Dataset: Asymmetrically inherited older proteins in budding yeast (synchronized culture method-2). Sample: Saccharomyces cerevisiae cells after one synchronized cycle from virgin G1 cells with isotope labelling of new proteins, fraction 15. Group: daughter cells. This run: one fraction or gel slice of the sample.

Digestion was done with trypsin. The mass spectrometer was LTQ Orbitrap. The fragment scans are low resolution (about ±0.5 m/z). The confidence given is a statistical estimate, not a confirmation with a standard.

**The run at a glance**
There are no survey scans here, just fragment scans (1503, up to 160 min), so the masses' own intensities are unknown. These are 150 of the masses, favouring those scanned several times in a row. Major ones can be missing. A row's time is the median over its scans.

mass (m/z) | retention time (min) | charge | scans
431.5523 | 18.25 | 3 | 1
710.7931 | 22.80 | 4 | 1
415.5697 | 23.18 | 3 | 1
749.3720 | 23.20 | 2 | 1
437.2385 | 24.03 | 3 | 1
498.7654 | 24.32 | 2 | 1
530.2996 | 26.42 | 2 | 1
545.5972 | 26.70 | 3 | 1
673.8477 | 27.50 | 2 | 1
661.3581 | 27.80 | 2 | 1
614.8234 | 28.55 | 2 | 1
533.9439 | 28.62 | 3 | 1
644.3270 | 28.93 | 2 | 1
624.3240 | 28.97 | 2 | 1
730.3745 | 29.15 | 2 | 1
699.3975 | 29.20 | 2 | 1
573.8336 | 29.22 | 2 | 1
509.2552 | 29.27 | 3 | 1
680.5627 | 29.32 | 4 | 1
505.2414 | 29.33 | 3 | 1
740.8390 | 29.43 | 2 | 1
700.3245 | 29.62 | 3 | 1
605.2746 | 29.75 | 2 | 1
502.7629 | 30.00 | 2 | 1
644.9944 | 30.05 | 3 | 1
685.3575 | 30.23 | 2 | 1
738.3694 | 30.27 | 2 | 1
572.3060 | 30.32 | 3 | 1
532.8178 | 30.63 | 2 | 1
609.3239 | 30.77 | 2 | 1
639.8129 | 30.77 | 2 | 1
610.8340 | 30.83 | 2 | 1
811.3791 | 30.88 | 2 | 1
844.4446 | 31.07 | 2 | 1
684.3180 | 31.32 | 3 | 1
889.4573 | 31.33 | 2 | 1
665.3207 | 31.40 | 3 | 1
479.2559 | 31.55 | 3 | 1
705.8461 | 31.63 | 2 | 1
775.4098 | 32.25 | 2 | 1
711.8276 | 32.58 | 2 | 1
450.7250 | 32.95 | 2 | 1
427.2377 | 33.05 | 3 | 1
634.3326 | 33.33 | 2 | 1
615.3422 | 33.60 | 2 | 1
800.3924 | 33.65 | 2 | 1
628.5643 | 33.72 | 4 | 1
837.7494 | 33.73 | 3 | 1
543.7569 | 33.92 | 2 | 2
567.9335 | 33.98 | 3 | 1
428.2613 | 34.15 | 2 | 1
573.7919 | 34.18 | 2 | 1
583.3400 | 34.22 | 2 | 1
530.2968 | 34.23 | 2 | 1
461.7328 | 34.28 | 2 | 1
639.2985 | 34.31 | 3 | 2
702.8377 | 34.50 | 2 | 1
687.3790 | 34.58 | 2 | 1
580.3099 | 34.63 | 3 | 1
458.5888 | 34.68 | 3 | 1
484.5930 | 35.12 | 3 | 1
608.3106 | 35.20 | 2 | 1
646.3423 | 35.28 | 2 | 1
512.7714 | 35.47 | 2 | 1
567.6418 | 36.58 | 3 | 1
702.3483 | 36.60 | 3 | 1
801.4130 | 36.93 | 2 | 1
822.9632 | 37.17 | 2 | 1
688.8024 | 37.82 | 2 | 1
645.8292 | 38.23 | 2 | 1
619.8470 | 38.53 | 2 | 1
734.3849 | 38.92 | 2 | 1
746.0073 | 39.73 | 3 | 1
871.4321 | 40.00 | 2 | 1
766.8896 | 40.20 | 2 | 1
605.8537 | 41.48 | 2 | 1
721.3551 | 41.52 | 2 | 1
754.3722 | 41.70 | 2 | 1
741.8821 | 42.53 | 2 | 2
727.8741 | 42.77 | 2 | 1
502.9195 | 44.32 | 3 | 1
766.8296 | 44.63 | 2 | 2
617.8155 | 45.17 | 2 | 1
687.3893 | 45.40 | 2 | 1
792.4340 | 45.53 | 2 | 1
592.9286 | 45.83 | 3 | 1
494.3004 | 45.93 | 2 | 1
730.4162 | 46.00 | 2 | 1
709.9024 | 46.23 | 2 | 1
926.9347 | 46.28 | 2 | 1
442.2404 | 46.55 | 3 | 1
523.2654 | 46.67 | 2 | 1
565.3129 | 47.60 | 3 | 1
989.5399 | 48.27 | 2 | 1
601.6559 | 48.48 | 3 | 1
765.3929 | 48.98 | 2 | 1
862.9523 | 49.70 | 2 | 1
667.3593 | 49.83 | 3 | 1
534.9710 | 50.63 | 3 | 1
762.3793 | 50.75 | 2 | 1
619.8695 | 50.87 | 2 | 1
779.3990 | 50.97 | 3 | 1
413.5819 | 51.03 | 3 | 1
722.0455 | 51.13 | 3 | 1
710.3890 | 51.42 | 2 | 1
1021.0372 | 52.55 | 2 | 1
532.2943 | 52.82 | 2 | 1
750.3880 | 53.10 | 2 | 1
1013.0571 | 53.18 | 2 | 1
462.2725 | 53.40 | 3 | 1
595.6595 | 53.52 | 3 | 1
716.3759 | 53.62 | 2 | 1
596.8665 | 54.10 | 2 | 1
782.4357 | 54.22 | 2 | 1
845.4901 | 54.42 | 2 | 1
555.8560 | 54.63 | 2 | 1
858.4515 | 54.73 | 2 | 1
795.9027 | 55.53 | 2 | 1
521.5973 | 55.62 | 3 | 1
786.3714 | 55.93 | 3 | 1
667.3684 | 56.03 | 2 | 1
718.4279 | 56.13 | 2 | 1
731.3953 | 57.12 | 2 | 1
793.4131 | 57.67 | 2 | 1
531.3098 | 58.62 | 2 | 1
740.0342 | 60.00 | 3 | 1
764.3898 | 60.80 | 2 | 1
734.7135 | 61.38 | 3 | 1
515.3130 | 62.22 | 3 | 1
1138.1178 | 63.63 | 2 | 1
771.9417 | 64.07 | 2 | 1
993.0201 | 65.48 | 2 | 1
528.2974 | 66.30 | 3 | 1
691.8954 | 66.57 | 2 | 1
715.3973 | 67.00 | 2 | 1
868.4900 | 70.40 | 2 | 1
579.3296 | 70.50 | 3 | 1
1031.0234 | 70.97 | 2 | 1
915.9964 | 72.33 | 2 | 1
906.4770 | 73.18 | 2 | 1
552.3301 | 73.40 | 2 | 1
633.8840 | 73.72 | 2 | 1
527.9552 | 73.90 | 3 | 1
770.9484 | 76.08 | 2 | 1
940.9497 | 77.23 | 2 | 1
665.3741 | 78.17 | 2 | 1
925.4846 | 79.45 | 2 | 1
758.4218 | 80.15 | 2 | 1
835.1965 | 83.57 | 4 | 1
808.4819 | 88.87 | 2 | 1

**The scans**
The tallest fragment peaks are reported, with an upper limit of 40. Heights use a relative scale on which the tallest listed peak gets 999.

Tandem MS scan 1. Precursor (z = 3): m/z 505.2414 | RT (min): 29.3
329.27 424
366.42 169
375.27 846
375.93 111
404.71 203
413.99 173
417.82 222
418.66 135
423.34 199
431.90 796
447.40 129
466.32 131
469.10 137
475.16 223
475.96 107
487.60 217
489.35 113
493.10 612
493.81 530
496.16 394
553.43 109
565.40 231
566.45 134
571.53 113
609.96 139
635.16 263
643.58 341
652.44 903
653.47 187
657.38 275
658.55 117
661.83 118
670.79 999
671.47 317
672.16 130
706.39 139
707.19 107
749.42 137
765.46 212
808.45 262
Assigned peaks: 670.79 = y12²⁺; 652.44 = y6; 375.27 = b7²⁺; 431.90 = b8²⁺; 635.16 = y11²⁺; 565.40 = y5; 765.46 = y7; 653.47 = y6 isotope; 749.42 = b7
Proposed sequence: SSAHHNDLSSSLMK (0.90)
Protein: Trehalose synthase complex regulatory subunit TPS3 (TPS3, P38426)

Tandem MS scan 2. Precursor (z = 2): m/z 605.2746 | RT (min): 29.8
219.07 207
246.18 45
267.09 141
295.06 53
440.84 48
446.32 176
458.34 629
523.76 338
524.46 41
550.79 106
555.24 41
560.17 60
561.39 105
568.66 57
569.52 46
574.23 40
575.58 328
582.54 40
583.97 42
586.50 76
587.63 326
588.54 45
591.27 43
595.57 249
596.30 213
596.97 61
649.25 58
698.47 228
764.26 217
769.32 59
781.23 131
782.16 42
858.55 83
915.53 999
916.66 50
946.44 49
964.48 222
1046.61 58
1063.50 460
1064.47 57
Assigned peaks: 915.53 = y8; 458.34 = y8²⁺; 1063.50 = b9; 523.76 = y9²⁺; 698.47 = y6; 964.48 = b8; 764.26 = b6; 596.30 = precursor-H2O²⁺; 446.32 = y4; 267.09 = a2; 561.39 = y5; 858.55 = y7; 1046.61 = y9; 649.25 = b5; 1064.47 = b9 isotope; 295.06 = b2; 916.66 = y8 isotope; 946.44 = b8-H2O; 246.18 = y2
Proposed sequence: YMGC(+57.02)HDSIVK (0.99)
Protein: Midasin (MDN1, Q12019)

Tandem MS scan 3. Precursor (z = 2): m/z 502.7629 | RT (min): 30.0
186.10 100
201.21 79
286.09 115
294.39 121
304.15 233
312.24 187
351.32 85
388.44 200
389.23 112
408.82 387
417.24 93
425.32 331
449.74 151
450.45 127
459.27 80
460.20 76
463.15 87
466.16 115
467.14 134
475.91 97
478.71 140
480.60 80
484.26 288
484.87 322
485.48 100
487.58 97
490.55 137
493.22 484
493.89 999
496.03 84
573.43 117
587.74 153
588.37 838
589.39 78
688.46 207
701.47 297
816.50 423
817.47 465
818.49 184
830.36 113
Assigned peaks: 493.89 = precursor-H2O²⁺; 588.37 = y4; 816.50 = y6; 408.82 = y6²⁺; 425.32 = y3; 701.47 = y5; 304.15 = b3; 312.24 = y2; 286.09 = b3-H2O; 830.36 = b7; 417.24 = b4; 351.32 = y5²⁺; 459.27 = y7²⁺; 589.39 = y4 isotope
Proposed sequence: STDIYIHR (0.99)
Protein: ATP-dependent RNA helicase MAK5 (MAK5, P38112)

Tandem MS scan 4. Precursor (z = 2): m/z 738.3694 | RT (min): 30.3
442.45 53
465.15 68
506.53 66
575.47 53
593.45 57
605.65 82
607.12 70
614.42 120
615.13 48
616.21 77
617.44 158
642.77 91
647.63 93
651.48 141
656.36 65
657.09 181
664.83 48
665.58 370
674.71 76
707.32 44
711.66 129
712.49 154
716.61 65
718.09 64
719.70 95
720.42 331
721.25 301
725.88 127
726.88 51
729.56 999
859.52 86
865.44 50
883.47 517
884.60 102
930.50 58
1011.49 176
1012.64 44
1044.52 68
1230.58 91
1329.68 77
Assigned peaks: 729.56 = precursor-H2O²⁺; 883.47 = y7; 665.58 = b11²⁺; 1011.49 = y8; 617.44 = y5; 712.49 = b6-H2O; 614.42 = y10²⁺; 884.60 = y7 isotope; 1230.58 = b10; 859.52 = b7; 1329.68 = b11; 1044.52 = b9; 465.15 = b4; 506.53 = y8²⁺; 930.50 = b8; 593.45 = b5; 442.45 = y7²⁺; 865.44 = y7-H2O; 664.83 = y11²⁺; 1012.64 = y8 isotope
Proposed sequence: FTTDKHEANWVK (0.99)
Protein: Large subunit GTPase 1 (LSG1, P53145)

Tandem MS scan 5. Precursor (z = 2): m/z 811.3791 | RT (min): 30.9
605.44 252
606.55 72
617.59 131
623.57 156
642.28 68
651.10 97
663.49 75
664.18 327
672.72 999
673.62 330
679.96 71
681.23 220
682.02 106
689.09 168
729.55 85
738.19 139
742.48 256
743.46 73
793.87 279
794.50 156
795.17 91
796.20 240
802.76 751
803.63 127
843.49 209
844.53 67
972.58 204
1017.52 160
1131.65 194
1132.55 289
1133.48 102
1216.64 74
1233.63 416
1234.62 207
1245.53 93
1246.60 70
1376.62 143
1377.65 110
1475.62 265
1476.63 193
Assigned peaks: 802.76 = precursor-H2O²⁺; 1233.63 = y10; 1132.55 = y9; 1475.62 = b12; 742.48 = y6; 605.44 = y5; 843.49 = y7; 1234.62 = y10 isotope; 972.58 = y8; 1131.65 = b9; 1476.63 = b12 isotope; 689.09 = b11²⁺; 1017.52 = b8; 623.57 = b10²⁺; 1376.62 = b11; 617.59 = y10²⁺; 1377.65 = b11 isotope; 1133.48 = y9 isotope; 1245.53 = b10; 1216.64 = y10-NH3; 743.46 = y6 isotope; 606.55 = y5 isotope; 679.96 = b11-H2O²⁺; 1246.60 = b10 isotope; 844.53 = y7 isotope
Proposed sequence: FIQTC(+57.02)ETHNNMVK (0.99)
Protein: Carnitine O-acetyltransferase YAT2 (YAT2, P40017)

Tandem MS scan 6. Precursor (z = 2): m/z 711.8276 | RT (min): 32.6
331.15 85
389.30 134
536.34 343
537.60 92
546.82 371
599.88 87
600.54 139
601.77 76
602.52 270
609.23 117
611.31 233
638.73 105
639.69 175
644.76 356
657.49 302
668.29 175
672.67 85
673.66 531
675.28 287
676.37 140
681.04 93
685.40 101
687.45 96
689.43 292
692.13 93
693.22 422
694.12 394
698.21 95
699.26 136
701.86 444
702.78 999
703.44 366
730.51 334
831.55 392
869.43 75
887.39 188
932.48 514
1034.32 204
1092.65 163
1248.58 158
Assigned peaks: 702.78 = precursor-H2O²⁺; 673.66 = y5; 932.48 = y8; 693.22 = b6; 831.55 = y7; 546.82 = y9²⁺; 536.34 = y4; 730.51 = y6; 675.28 = b6-H2O; 602.52 = y10-H2O²⁺; 611.31 = y10²⁺; 1034.32 = b9; 887.39 = b8; 668.29 = y11²⁺; 1092.65 = y9; 1248.58 = b11; 389.30 = y3; 331.15 = b3; 869.43 = b8-H2O
Proposed sequence: SNEC(+57.02)TTGHFTLR (0.99)
Protein: Hydroxyacylglutathione hydrolase, mitochondrial (GLO4, Q12320)

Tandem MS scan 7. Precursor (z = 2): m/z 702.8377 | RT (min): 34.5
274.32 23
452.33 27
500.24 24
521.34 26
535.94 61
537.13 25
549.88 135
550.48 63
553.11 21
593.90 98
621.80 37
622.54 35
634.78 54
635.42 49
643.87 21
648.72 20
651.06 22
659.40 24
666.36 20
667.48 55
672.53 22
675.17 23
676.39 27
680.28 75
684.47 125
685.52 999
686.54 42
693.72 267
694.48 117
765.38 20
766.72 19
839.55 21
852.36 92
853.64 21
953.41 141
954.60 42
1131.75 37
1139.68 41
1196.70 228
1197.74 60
Assigned peaks: 693.72 = precursor-H2O²⁺; 1196.70 = y11; 953.41 = y9; 852.36 = y8; 1197.74 = y11 isotope; 667.48 = y12²⁺; 954.60 = y9 isotope; 1139.68 = y10; 1131.75 = b11; 452.33 = b4; 676.39 = y6-H2O; 274.32 = y2; 839.55 = b9; 765.38 = y7
Proposed sequence: AHGWTSAGAYEVR (0.99)
Protein: Oxysterol-binding protein homolog 1 (SWH1, P35845)

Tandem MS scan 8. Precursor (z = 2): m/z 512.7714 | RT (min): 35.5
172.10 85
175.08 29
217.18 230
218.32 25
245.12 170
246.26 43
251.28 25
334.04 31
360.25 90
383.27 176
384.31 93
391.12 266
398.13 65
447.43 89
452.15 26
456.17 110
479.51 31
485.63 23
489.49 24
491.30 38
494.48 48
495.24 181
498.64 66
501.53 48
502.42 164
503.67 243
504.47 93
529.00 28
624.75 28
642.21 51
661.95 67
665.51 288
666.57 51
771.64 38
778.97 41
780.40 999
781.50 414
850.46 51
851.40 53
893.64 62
Assigned peaks: 780.40 = y6; 781.50 = y6 isotope; 665.51 = y5; 391.12 = y6²⁺; 503.67 = precursor-H2O²⁺; 217.18 = a2; 495.24 = a4; 245.12 = b2; 502.42 = y4; 360.25 = b3; 447.43 = y7²⁺; 893.64 = y7; 666.57 = y5 isotope
Proposed sequence: MIDYLHAR(+6.02) (0.95)
Protein: CTP synthase 1 (URA7, P28274)

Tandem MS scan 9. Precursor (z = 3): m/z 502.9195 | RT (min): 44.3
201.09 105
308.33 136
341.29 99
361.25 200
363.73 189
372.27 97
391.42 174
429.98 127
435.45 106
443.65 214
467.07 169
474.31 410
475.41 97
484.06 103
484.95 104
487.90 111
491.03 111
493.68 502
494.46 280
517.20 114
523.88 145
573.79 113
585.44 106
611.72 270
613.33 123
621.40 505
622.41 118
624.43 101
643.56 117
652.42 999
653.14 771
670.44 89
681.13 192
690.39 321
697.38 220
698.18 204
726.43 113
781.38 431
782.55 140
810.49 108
Assigned peaks: 621.40 = y5; 781.38 = y6; 474.31 = y4; 697.38 = y11²⁺; 443.65 = b7²⁺; 361.25 = y3; 681.13 = b11²⁺; 363.73 = b6²⁺; 391.42 = y6²⁺; 782.55 = y6 isotope; 622.41 = y5 isotope; 517.20 = b8²⁺; 573.79 = b9²⁺; 726.43 = b6; 585.44 = y9²⁺; 201.09 = b2; 475.41 = y4 isotope
Proposed sequence: ISHYPQC(+57.02)FIVDK (0.99)
Protein: tRNA (guanine-N(7)-)-methyltransferase non-catalytic subunit TRM82 (TRM82, Q03774)

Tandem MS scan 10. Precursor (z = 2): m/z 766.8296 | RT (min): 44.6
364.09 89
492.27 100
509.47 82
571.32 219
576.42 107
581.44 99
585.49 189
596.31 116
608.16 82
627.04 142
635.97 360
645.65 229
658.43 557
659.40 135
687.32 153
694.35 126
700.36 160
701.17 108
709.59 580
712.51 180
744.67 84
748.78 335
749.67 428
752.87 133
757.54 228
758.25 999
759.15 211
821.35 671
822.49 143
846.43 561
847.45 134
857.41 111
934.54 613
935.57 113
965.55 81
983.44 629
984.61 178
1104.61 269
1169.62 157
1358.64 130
Assigned peaks: 758.25 = precursor-H2O²⁺; 983.44 = y8; 709.59 = y11²⁺; 846.43 = y7; 635.97 = y10²⁺; 585.49 = y9²⁺; 984.61 = y8 isotope; 700.36 = y11-H2O²⁺; 1169.62 = y9; 687.32 = b5; 847.45 = y7 isotope; 596.31 = y5; 576.42 = y9-H2O²⁺; 492.27 = y4-NH3 or y8²⁺; 364.09 = b3
Proposed sequence: DFTWHSYSC(+57.02)TTK (0.99)
Protein: Alpha-1,2 mannosyltransferase KTR1 (KTR1, P27810)

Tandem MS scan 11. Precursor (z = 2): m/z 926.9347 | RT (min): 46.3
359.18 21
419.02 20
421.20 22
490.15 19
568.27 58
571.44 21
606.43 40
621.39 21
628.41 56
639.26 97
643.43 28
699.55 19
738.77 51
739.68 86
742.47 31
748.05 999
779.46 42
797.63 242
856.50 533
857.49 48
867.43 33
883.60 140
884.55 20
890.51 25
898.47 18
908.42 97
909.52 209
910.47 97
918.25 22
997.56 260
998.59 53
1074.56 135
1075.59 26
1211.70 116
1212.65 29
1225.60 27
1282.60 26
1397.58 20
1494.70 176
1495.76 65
Assigned peaks: 748.05 = y14²⁺; 856.50 = y8; 997.56 = b9; 797.63 = y15²⁺; 909.52 = b8-NH3; 1494.70 = y14; 1074.56 = y10; 1211.70 = y11; 908.42 = b8-H2O; 1495.76 = y14 isotope; 628.41 = y6; 998.59 = b9 isotope; 857.49 = y8 isotope; 779.46 = b7; 606.43 = y11²⁺; 742.47 = y7-NH3; 1212.65 = y11 isotope; 1225.60 = b11; 1282.60 = b12; 1075.59 = y10 isotope; 918.25 = precursor-H2O²⁺; 571.44 = y5; 359.18 = b3; 898.47 = a8
Proposed sequence: MQVPGEHFAPMGPNGQR (0.99)
Protein: SED5-binding protein 3 (SFB3, P38810)

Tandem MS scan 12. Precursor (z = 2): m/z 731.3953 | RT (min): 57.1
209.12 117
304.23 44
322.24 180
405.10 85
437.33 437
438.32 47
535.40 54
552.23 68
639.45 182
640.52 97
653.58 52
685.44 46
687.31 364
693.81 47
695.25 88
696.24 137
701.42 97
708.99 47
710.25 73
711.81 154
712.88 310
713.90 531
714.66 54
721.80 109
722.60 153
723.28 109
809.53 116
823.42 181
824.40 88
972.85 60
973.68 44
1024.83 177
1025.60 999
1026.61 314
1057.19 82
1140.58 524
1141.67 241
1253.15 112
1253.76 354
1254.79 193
Assigned peaks: 1025.60 = y10; 1140.58 = y11; 437.33 = b4; 1253.76 = y12; 1026.61 = y10 isotope; 1141.67 = y11 isotope; 1254.79 = y12 isotope; 322.24 = b3; 722.60 = precursor-H2O²⁺; 696.24 = y13²⁺; 209.12 = b2; 438.32 = b4 isotope; 304.23 = b3-H2O
Proposed sequence: AHIDPLGISFGSNK(+6.02) (0.85)
Protein: 2-oxoglutarate dehydrogenase, mitochondrial (KGD1, P20967)

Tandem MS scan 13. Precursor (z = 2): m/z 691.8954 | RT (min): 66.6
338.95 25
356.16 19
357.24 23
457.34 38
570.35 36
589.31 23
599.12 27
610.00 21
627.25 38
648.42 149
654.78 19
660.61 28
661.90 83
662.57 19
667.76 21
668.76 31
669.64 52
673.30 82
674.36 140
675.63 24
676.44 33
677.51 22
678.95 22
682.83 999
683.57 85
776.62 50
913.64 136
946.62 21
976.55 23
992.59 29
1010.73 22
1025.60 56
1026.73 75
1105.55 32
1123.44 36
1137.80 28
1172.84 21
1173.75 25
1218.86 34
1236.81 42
Assigned peaks: 682.83 = precursor-H2O²⁺; 648.42 = y5; 913.64 = y7; 1026.73 = y8; 776.62 = y6; 457.34 = y7²⁺; 1218.86 = b10-H2O; 992.59 = b8-H2O; 357.24 = b3; 1010.73 = b8
Proposed sequence: ENLLHQFQILK (0.99)
Protein: Urea amidolyase (DUR1,2, P32528)

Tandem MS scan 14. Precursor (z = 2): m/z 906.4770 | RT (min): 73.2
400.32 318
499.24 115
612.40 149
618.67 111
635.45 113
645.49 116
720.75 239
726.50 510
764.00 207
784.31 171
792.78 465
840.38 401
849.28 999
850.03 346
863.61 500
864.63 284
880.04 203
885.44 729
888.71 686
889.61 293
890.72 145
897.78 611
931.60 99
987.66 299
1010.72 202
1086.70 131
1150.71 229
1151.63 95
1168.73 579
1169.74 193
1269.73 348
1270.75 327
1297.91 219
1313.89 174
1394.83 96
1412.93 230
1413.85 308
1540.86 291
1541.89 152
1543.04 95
Assigned peaks: 849.28 = y16²⁺; 897.78 = precursor-H2O²⁺; 1168.73 = y10; 726.50 = y6; 863.61 = y7; 792.78 = y15²⁺; 1269.73 = y11; 1270.75 = y11 isotope; 400.32 = y3; 1540.86 = b15; 864.63 = y7 isotope; 720.75 = y13²⁺; 1412.93 = b14; 1150.71 = y10-H2O; 764.00 = y14²⁺; 1010.72 = y8; 1169.74 = y10 isotope; 1541.89 = b15 isotope; 612.40 = y5; 1086.70 = b11; 499.24 = y4; 635.45 = y11²⁺; 931.60 = b10-H2O; 1394.83 = b14-H2O; 1151.63 = y10-H2O isotope
Proposed sequence: DLGSGLTGTFHNLVQPR (0.99)
Protein: 1,3-beta-glucan synthase component GSC2 (GSC2, P40989)

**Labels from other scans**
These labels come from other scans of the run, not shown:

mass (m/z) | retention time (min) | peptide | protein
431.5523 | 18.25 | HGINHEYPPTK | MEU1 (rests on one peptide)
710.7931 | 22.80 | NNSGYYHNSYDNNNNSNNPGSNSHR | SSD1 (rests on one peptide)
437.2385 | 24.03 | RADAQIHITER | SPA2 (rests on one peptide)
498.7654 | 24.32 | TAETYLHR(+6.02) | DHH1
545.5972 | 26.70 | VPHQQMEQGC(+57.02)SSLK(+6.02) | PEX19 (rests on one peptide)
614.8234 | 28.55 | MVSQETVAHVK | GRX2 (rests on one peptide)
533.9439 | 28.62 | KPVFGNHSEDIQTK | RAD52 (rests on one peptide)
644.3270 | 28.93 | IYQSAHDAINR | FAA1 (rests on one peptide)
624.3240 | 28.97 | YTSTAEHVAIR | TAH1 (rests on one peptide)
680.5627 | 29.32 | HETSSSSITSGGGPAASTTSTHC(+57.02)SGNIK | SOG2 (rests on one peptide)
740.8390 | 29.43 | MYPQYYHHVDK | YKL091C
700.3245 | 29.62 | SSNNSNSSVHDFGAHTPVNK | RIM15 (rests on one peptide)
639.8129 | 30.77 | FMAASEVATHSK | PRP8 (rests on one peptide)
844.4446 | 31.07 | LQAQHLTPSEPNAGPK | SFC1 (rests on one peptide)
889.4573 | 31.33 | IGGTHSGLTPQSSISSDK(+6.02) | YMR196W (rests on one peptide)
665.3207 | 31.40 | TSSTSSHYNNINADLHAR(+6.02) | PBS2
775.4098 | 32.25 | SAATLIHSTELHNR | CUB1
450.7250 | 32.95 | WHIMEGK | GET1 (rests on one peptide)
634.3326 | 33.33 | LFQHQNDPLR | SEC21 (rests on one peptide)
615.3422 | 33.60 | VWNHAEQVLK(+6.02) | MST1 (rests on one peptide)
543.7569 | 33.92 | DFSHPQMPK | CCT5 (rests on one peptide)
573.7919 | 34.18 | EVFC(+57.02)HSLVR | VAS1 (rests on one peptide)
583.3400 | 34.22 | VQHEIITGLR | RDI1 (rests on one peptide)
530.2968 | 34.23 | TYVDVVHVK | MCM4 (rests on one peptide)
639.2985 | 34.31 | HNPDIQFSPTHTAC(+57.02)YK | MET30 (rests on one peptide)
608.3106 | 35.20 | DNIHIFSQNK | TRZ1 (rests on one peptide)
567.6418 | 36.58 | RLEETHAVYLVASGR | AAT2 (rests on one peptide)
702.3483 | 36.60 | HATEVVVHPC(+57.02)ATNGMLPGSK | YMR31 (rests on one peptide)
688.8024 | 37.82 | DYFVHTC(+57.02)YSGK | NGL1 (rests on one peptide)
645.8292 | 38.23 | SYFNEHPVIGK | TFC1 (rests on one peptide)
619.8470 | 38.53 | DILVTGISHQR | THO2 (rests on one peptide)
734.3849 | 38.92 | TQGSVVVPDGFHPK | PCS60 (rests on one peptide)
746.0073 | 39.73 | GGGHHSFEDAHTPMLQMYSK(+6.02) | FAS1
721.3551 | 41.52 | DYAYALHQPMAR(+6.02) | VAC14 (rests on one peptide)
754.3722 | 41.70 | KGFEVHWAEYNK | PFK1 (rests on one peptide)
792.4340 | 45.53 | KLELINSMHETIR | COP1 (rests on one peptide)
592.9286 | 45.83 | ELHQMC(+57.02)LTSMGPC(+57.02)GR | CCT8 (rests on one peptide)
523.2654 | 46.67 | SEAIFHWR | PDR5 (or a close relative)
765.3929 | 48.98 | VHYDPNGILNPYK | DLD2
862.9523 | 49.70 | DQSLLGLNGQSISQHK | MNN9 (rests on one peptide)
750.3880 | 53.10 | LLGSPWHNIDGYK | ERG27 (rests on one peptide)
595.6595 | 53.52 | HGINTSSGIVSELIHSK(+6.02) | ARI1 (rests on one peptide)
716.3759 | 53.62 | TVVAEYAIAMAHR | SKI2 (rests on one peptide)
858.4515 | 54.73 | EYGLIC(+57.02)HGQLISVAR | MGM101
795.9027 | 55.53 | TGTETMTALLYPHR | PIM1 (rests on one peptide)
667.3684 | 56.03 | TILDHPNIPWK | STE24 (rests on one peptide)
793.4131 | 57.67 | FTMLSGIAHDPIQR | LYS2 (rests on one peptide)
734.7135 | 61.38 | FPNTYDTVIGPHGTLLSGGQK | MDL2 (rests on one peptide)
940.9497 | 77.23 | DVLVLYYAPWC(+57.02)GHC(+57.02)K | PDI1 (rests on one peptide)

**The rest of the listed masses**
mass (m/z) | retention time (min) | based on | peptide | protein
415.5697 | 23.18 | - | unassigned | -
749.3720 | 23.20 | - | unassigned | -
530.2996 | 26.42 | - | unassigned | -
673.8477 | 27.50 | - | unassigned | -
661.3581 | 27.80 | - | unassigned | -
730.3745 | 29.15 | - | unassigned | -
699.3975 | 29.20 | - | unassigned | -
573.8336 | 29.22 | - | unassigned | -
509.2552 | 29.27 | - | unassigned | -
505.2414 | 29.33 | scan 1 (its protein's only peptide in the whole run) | SSAHHNDLSSSLMK | TPS3 (rests on one peptide)
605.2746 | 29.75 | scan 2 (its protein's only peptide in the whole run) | YMGC(+57.02)HDSIVK | MDN1 (rests on one peptide)
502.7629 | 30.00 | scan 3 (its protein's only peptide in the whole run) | STDIYIHR | MAK5 (rests on one peptide)
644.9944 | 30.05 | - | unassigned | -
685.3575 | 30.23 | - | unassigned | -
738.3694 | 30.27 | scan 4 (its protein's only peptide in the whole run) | FTTDKHEANWVK | LSG1 (rests on one peptide)
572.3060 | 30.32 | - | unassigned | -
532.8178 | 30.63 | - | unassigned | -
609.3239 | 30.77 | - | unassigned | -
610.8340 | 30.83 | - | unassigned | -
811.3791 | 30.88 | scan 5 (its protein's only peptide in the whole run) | FIQTC(+57.02)ETHNNMVK | YAT2 (rests on one peptide)
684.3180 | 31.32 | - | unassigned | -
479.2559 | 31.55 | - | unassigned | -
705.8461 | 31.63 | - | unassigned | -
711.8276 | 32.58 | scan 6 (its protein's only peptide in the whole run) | SNEC(+57.02)TTGHFTLR | GLO4 (rests on one peptide)
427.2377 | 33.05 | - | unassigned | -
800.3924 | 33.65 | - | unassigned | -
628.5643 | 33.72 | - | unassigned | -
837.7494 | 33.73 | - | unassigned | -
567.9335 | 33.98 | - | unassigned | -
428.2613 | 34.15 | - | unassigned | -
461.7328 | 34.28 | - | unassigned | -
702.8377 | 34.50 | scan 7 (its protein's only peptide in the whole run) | AHGWTSAGAYEVR | SWH1 (rests on one peptide)
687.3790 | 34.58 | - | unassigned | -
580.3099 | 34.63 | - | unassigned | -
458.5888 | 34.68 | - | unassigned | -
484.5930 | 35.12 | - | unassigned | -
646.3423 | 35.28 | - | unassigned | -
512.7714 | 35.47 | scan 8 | MIDYLHAR(+6.02) | URA7
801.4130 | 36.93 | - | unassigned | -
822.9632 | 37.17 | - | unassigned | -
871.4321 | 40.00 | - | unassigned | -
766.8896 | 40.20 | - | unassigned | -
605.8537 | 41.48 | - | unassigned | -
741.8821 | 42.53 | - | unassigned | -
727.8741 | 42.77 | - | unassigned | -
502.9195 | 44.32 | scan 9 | ISHYPQC(+57.02)FIVDK | TRM82
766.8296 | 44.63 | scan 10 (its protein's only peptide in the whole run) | DFTWHSYSC(+57.02)TTK | KTR1 (rests on one peptide)
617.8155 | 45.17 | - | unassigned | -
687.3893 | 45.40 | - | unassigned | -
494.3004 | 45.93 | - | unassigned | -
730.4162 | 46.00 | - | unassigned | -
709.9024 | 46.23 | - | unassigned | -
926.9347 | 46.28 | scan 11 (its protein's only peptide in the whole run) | MQVPGEHFAPMGPNGQR | SFB3 (rests on one peptide)
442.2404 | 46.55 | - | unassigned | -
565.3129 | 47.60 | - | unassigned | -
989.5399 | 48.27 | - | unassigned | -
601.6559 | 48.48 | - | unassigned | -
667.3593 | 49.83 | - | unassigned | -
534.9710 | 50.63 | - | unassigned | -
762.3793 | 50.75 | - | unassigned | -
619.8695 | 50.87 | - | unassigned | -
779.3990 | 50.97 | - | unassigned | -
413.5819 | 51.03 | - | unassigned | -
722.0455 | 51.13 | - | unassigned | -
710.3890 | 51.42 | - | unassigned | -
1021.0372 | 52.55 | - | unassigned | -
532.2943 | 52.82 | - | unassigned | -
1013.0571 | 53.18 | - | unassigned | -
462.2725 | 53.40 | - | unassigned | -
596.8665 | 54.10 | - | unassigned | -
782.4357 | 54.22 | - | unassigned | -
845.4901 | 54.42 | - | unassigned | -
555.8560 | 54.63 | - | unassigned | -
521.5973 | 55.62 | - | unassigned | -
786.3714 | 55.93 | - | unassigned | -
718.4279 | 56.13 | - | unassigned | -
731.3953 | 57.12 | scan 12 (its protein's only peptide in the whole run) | AHIDPLGISFGSNK(+6.02) | KGD1 (rests on one peptide)
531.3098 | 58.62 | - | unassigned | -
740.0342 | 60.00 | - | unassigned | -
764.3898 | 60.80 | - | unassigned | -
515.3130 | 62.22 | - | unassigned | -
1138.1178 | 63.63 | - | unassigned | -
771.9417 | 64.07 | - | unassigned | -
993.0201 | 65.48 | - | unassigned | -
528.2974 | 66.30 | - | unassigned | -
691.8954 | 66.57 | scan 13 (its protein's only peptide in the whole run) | ENLLHQFQILK | DUR1,2 (rests on one peptide)
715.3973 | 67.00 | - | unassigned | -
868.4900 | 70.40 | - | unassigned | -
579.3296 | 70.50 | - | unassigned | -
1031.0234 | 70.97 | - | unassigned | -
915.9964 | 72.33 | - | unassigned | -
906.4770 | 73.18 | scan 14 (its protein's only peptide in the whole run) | DLGSGLTGTFHNLVQPR | GSC2 (rests on one peptide)
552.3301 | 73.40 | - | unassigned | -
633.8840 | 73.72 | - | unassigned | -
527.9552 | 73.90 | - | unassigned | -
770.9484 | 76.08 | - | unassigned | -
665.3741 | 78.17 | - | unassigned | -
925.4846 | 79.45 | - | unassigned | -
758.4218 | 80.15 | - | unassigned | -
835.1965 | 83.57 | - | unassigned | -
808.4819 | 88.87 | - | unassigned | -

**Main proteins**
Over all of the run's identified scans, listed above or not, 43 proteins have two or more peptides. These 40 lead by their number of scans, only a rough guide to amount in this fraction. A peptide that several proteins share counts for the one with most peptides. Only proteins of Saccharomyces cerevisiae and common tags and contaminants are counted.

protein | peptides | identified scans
Elongation factor 1-alpha (TEF1, P02994) | 2 | 143
Phosphoglycerate kinase (PGK1, P00560) | 2 | 32
Pyruvate kinase 1 (CDC19, P00549) | 2 | 10
Fructose-bisphosphate aldolase (FBA1, P14540) | 3 | 6
Fatty acid synthase subunit beta (FAS1, P07149) | 3 | 5
Large ribosomal subunit protein uL4A (RPL4A, P10664) (or a close relative) | 2 | 5
Multifunctional protein URA2 (URA2, P07259) | 3 | 4
Elongation factor 2 (EFT1, P32324) | 3 | 3
General transcriptional corepressor TUP1 (TUP1, P16649) | 3 | 3
V-type proton ATPase catalytic subunit A (VMA1, P17255) | 3 | 3
Methionine--tRNA ligase, cytoplasmic (MES1, P00958) | 3 | 3
Putative glucokinase-2 (EMI2, Q04409) | 2 | 3
Periodic tryptophan protein 1 (PWP1, P21304) | 2 | 3
tRNA (guanine-N(7)-)-methyltransferase non-catalytic subunit TRM82 (TRM82, Q03774) | 2 | 3
CTP synthase 1 (URA7, P28274) | 2 | 3
Cu(2+) suppressing and bleomycin sensitive protein 1 (CUB1, Q08977) | 2 | 3
Nucleolar protein 6 (NOP6, Q07623) | 2 | 3
D-2-hydroxyglutarate--pyruvate transhydrogenase DLD2 (DLD2, P46681) | 2 | 3
Glutamate synthase [NADH] (GLT1, Q12680) | 2 | 3
GMP synthase [glutamine-hydrolyzing] (GUA1, P38625) | 2 | 3
Pre-rRNA-processing protein IPI3 (IPI3, P53877) | 2 | 3
Acetyl-CoA carboxylase (ACC1, Q00955) | 2 | 2
ATP-dependent RNA helicase DHH1 (DHH1, P39517) | 2 | 2
Ribosome-associated molecular chaperone SSB2 (SSB2, P40150) (or a close relative) | 2 | 2
Glutamine--tRNA ligase (GLN4, P13188) | 2 | 2
Transposon Ty1-ER1 Gag-Pol polyprotein (TY1B-ER1, Q03612) (or a close relative) | 2 | 2
MAP kinase kinase PBS2 (PBS2, P08018) | 2 | 2
Threonine--tRNA ligase, cytoplasmic (THS1, P04801) | 2 | 2
Golgi to ER traffic protein 4 (GET4, Q12125) | 2 | 2
Protein kinase MCK1 (MCK1, P21965) | 2 | 2
Pleiotropic ABC efflux transporter of multiple drugs (PDR5, P33302) (or a close relative) | 2 | 2
Aspartate--tRNA ligase, cytoplasmic (DPS1, P04802) | 2 | 2
Translation initiation factor eIF2B subunit epsilon (GCD6, P32501) | 2 | 2
Ketol-acid reductoisomerase, mitochondrial (ILV5, P06168) | 2 | 2
5-methyltetrahydropteroyltriglutamate--homocysteine methyltransferase (MET6, P05694) | 2 | 2
Mitochondrial genome maintenance protein MGM101 (MGM101, P32787) | 2 | 2
Leucine--tRNA ligase, cytoplasmic (CDC60, P26637) | 2 | 2
Ubiquitin-activating enzyme E1 1 (UBA1, P22515) | 2 | 2
CRAL-TRIO domain-containing protein YKL091C (YKL091C, P33324) | 2 | 2
Probable metalloprotease ARX1 (ARX1, Q03862) | 2 | 2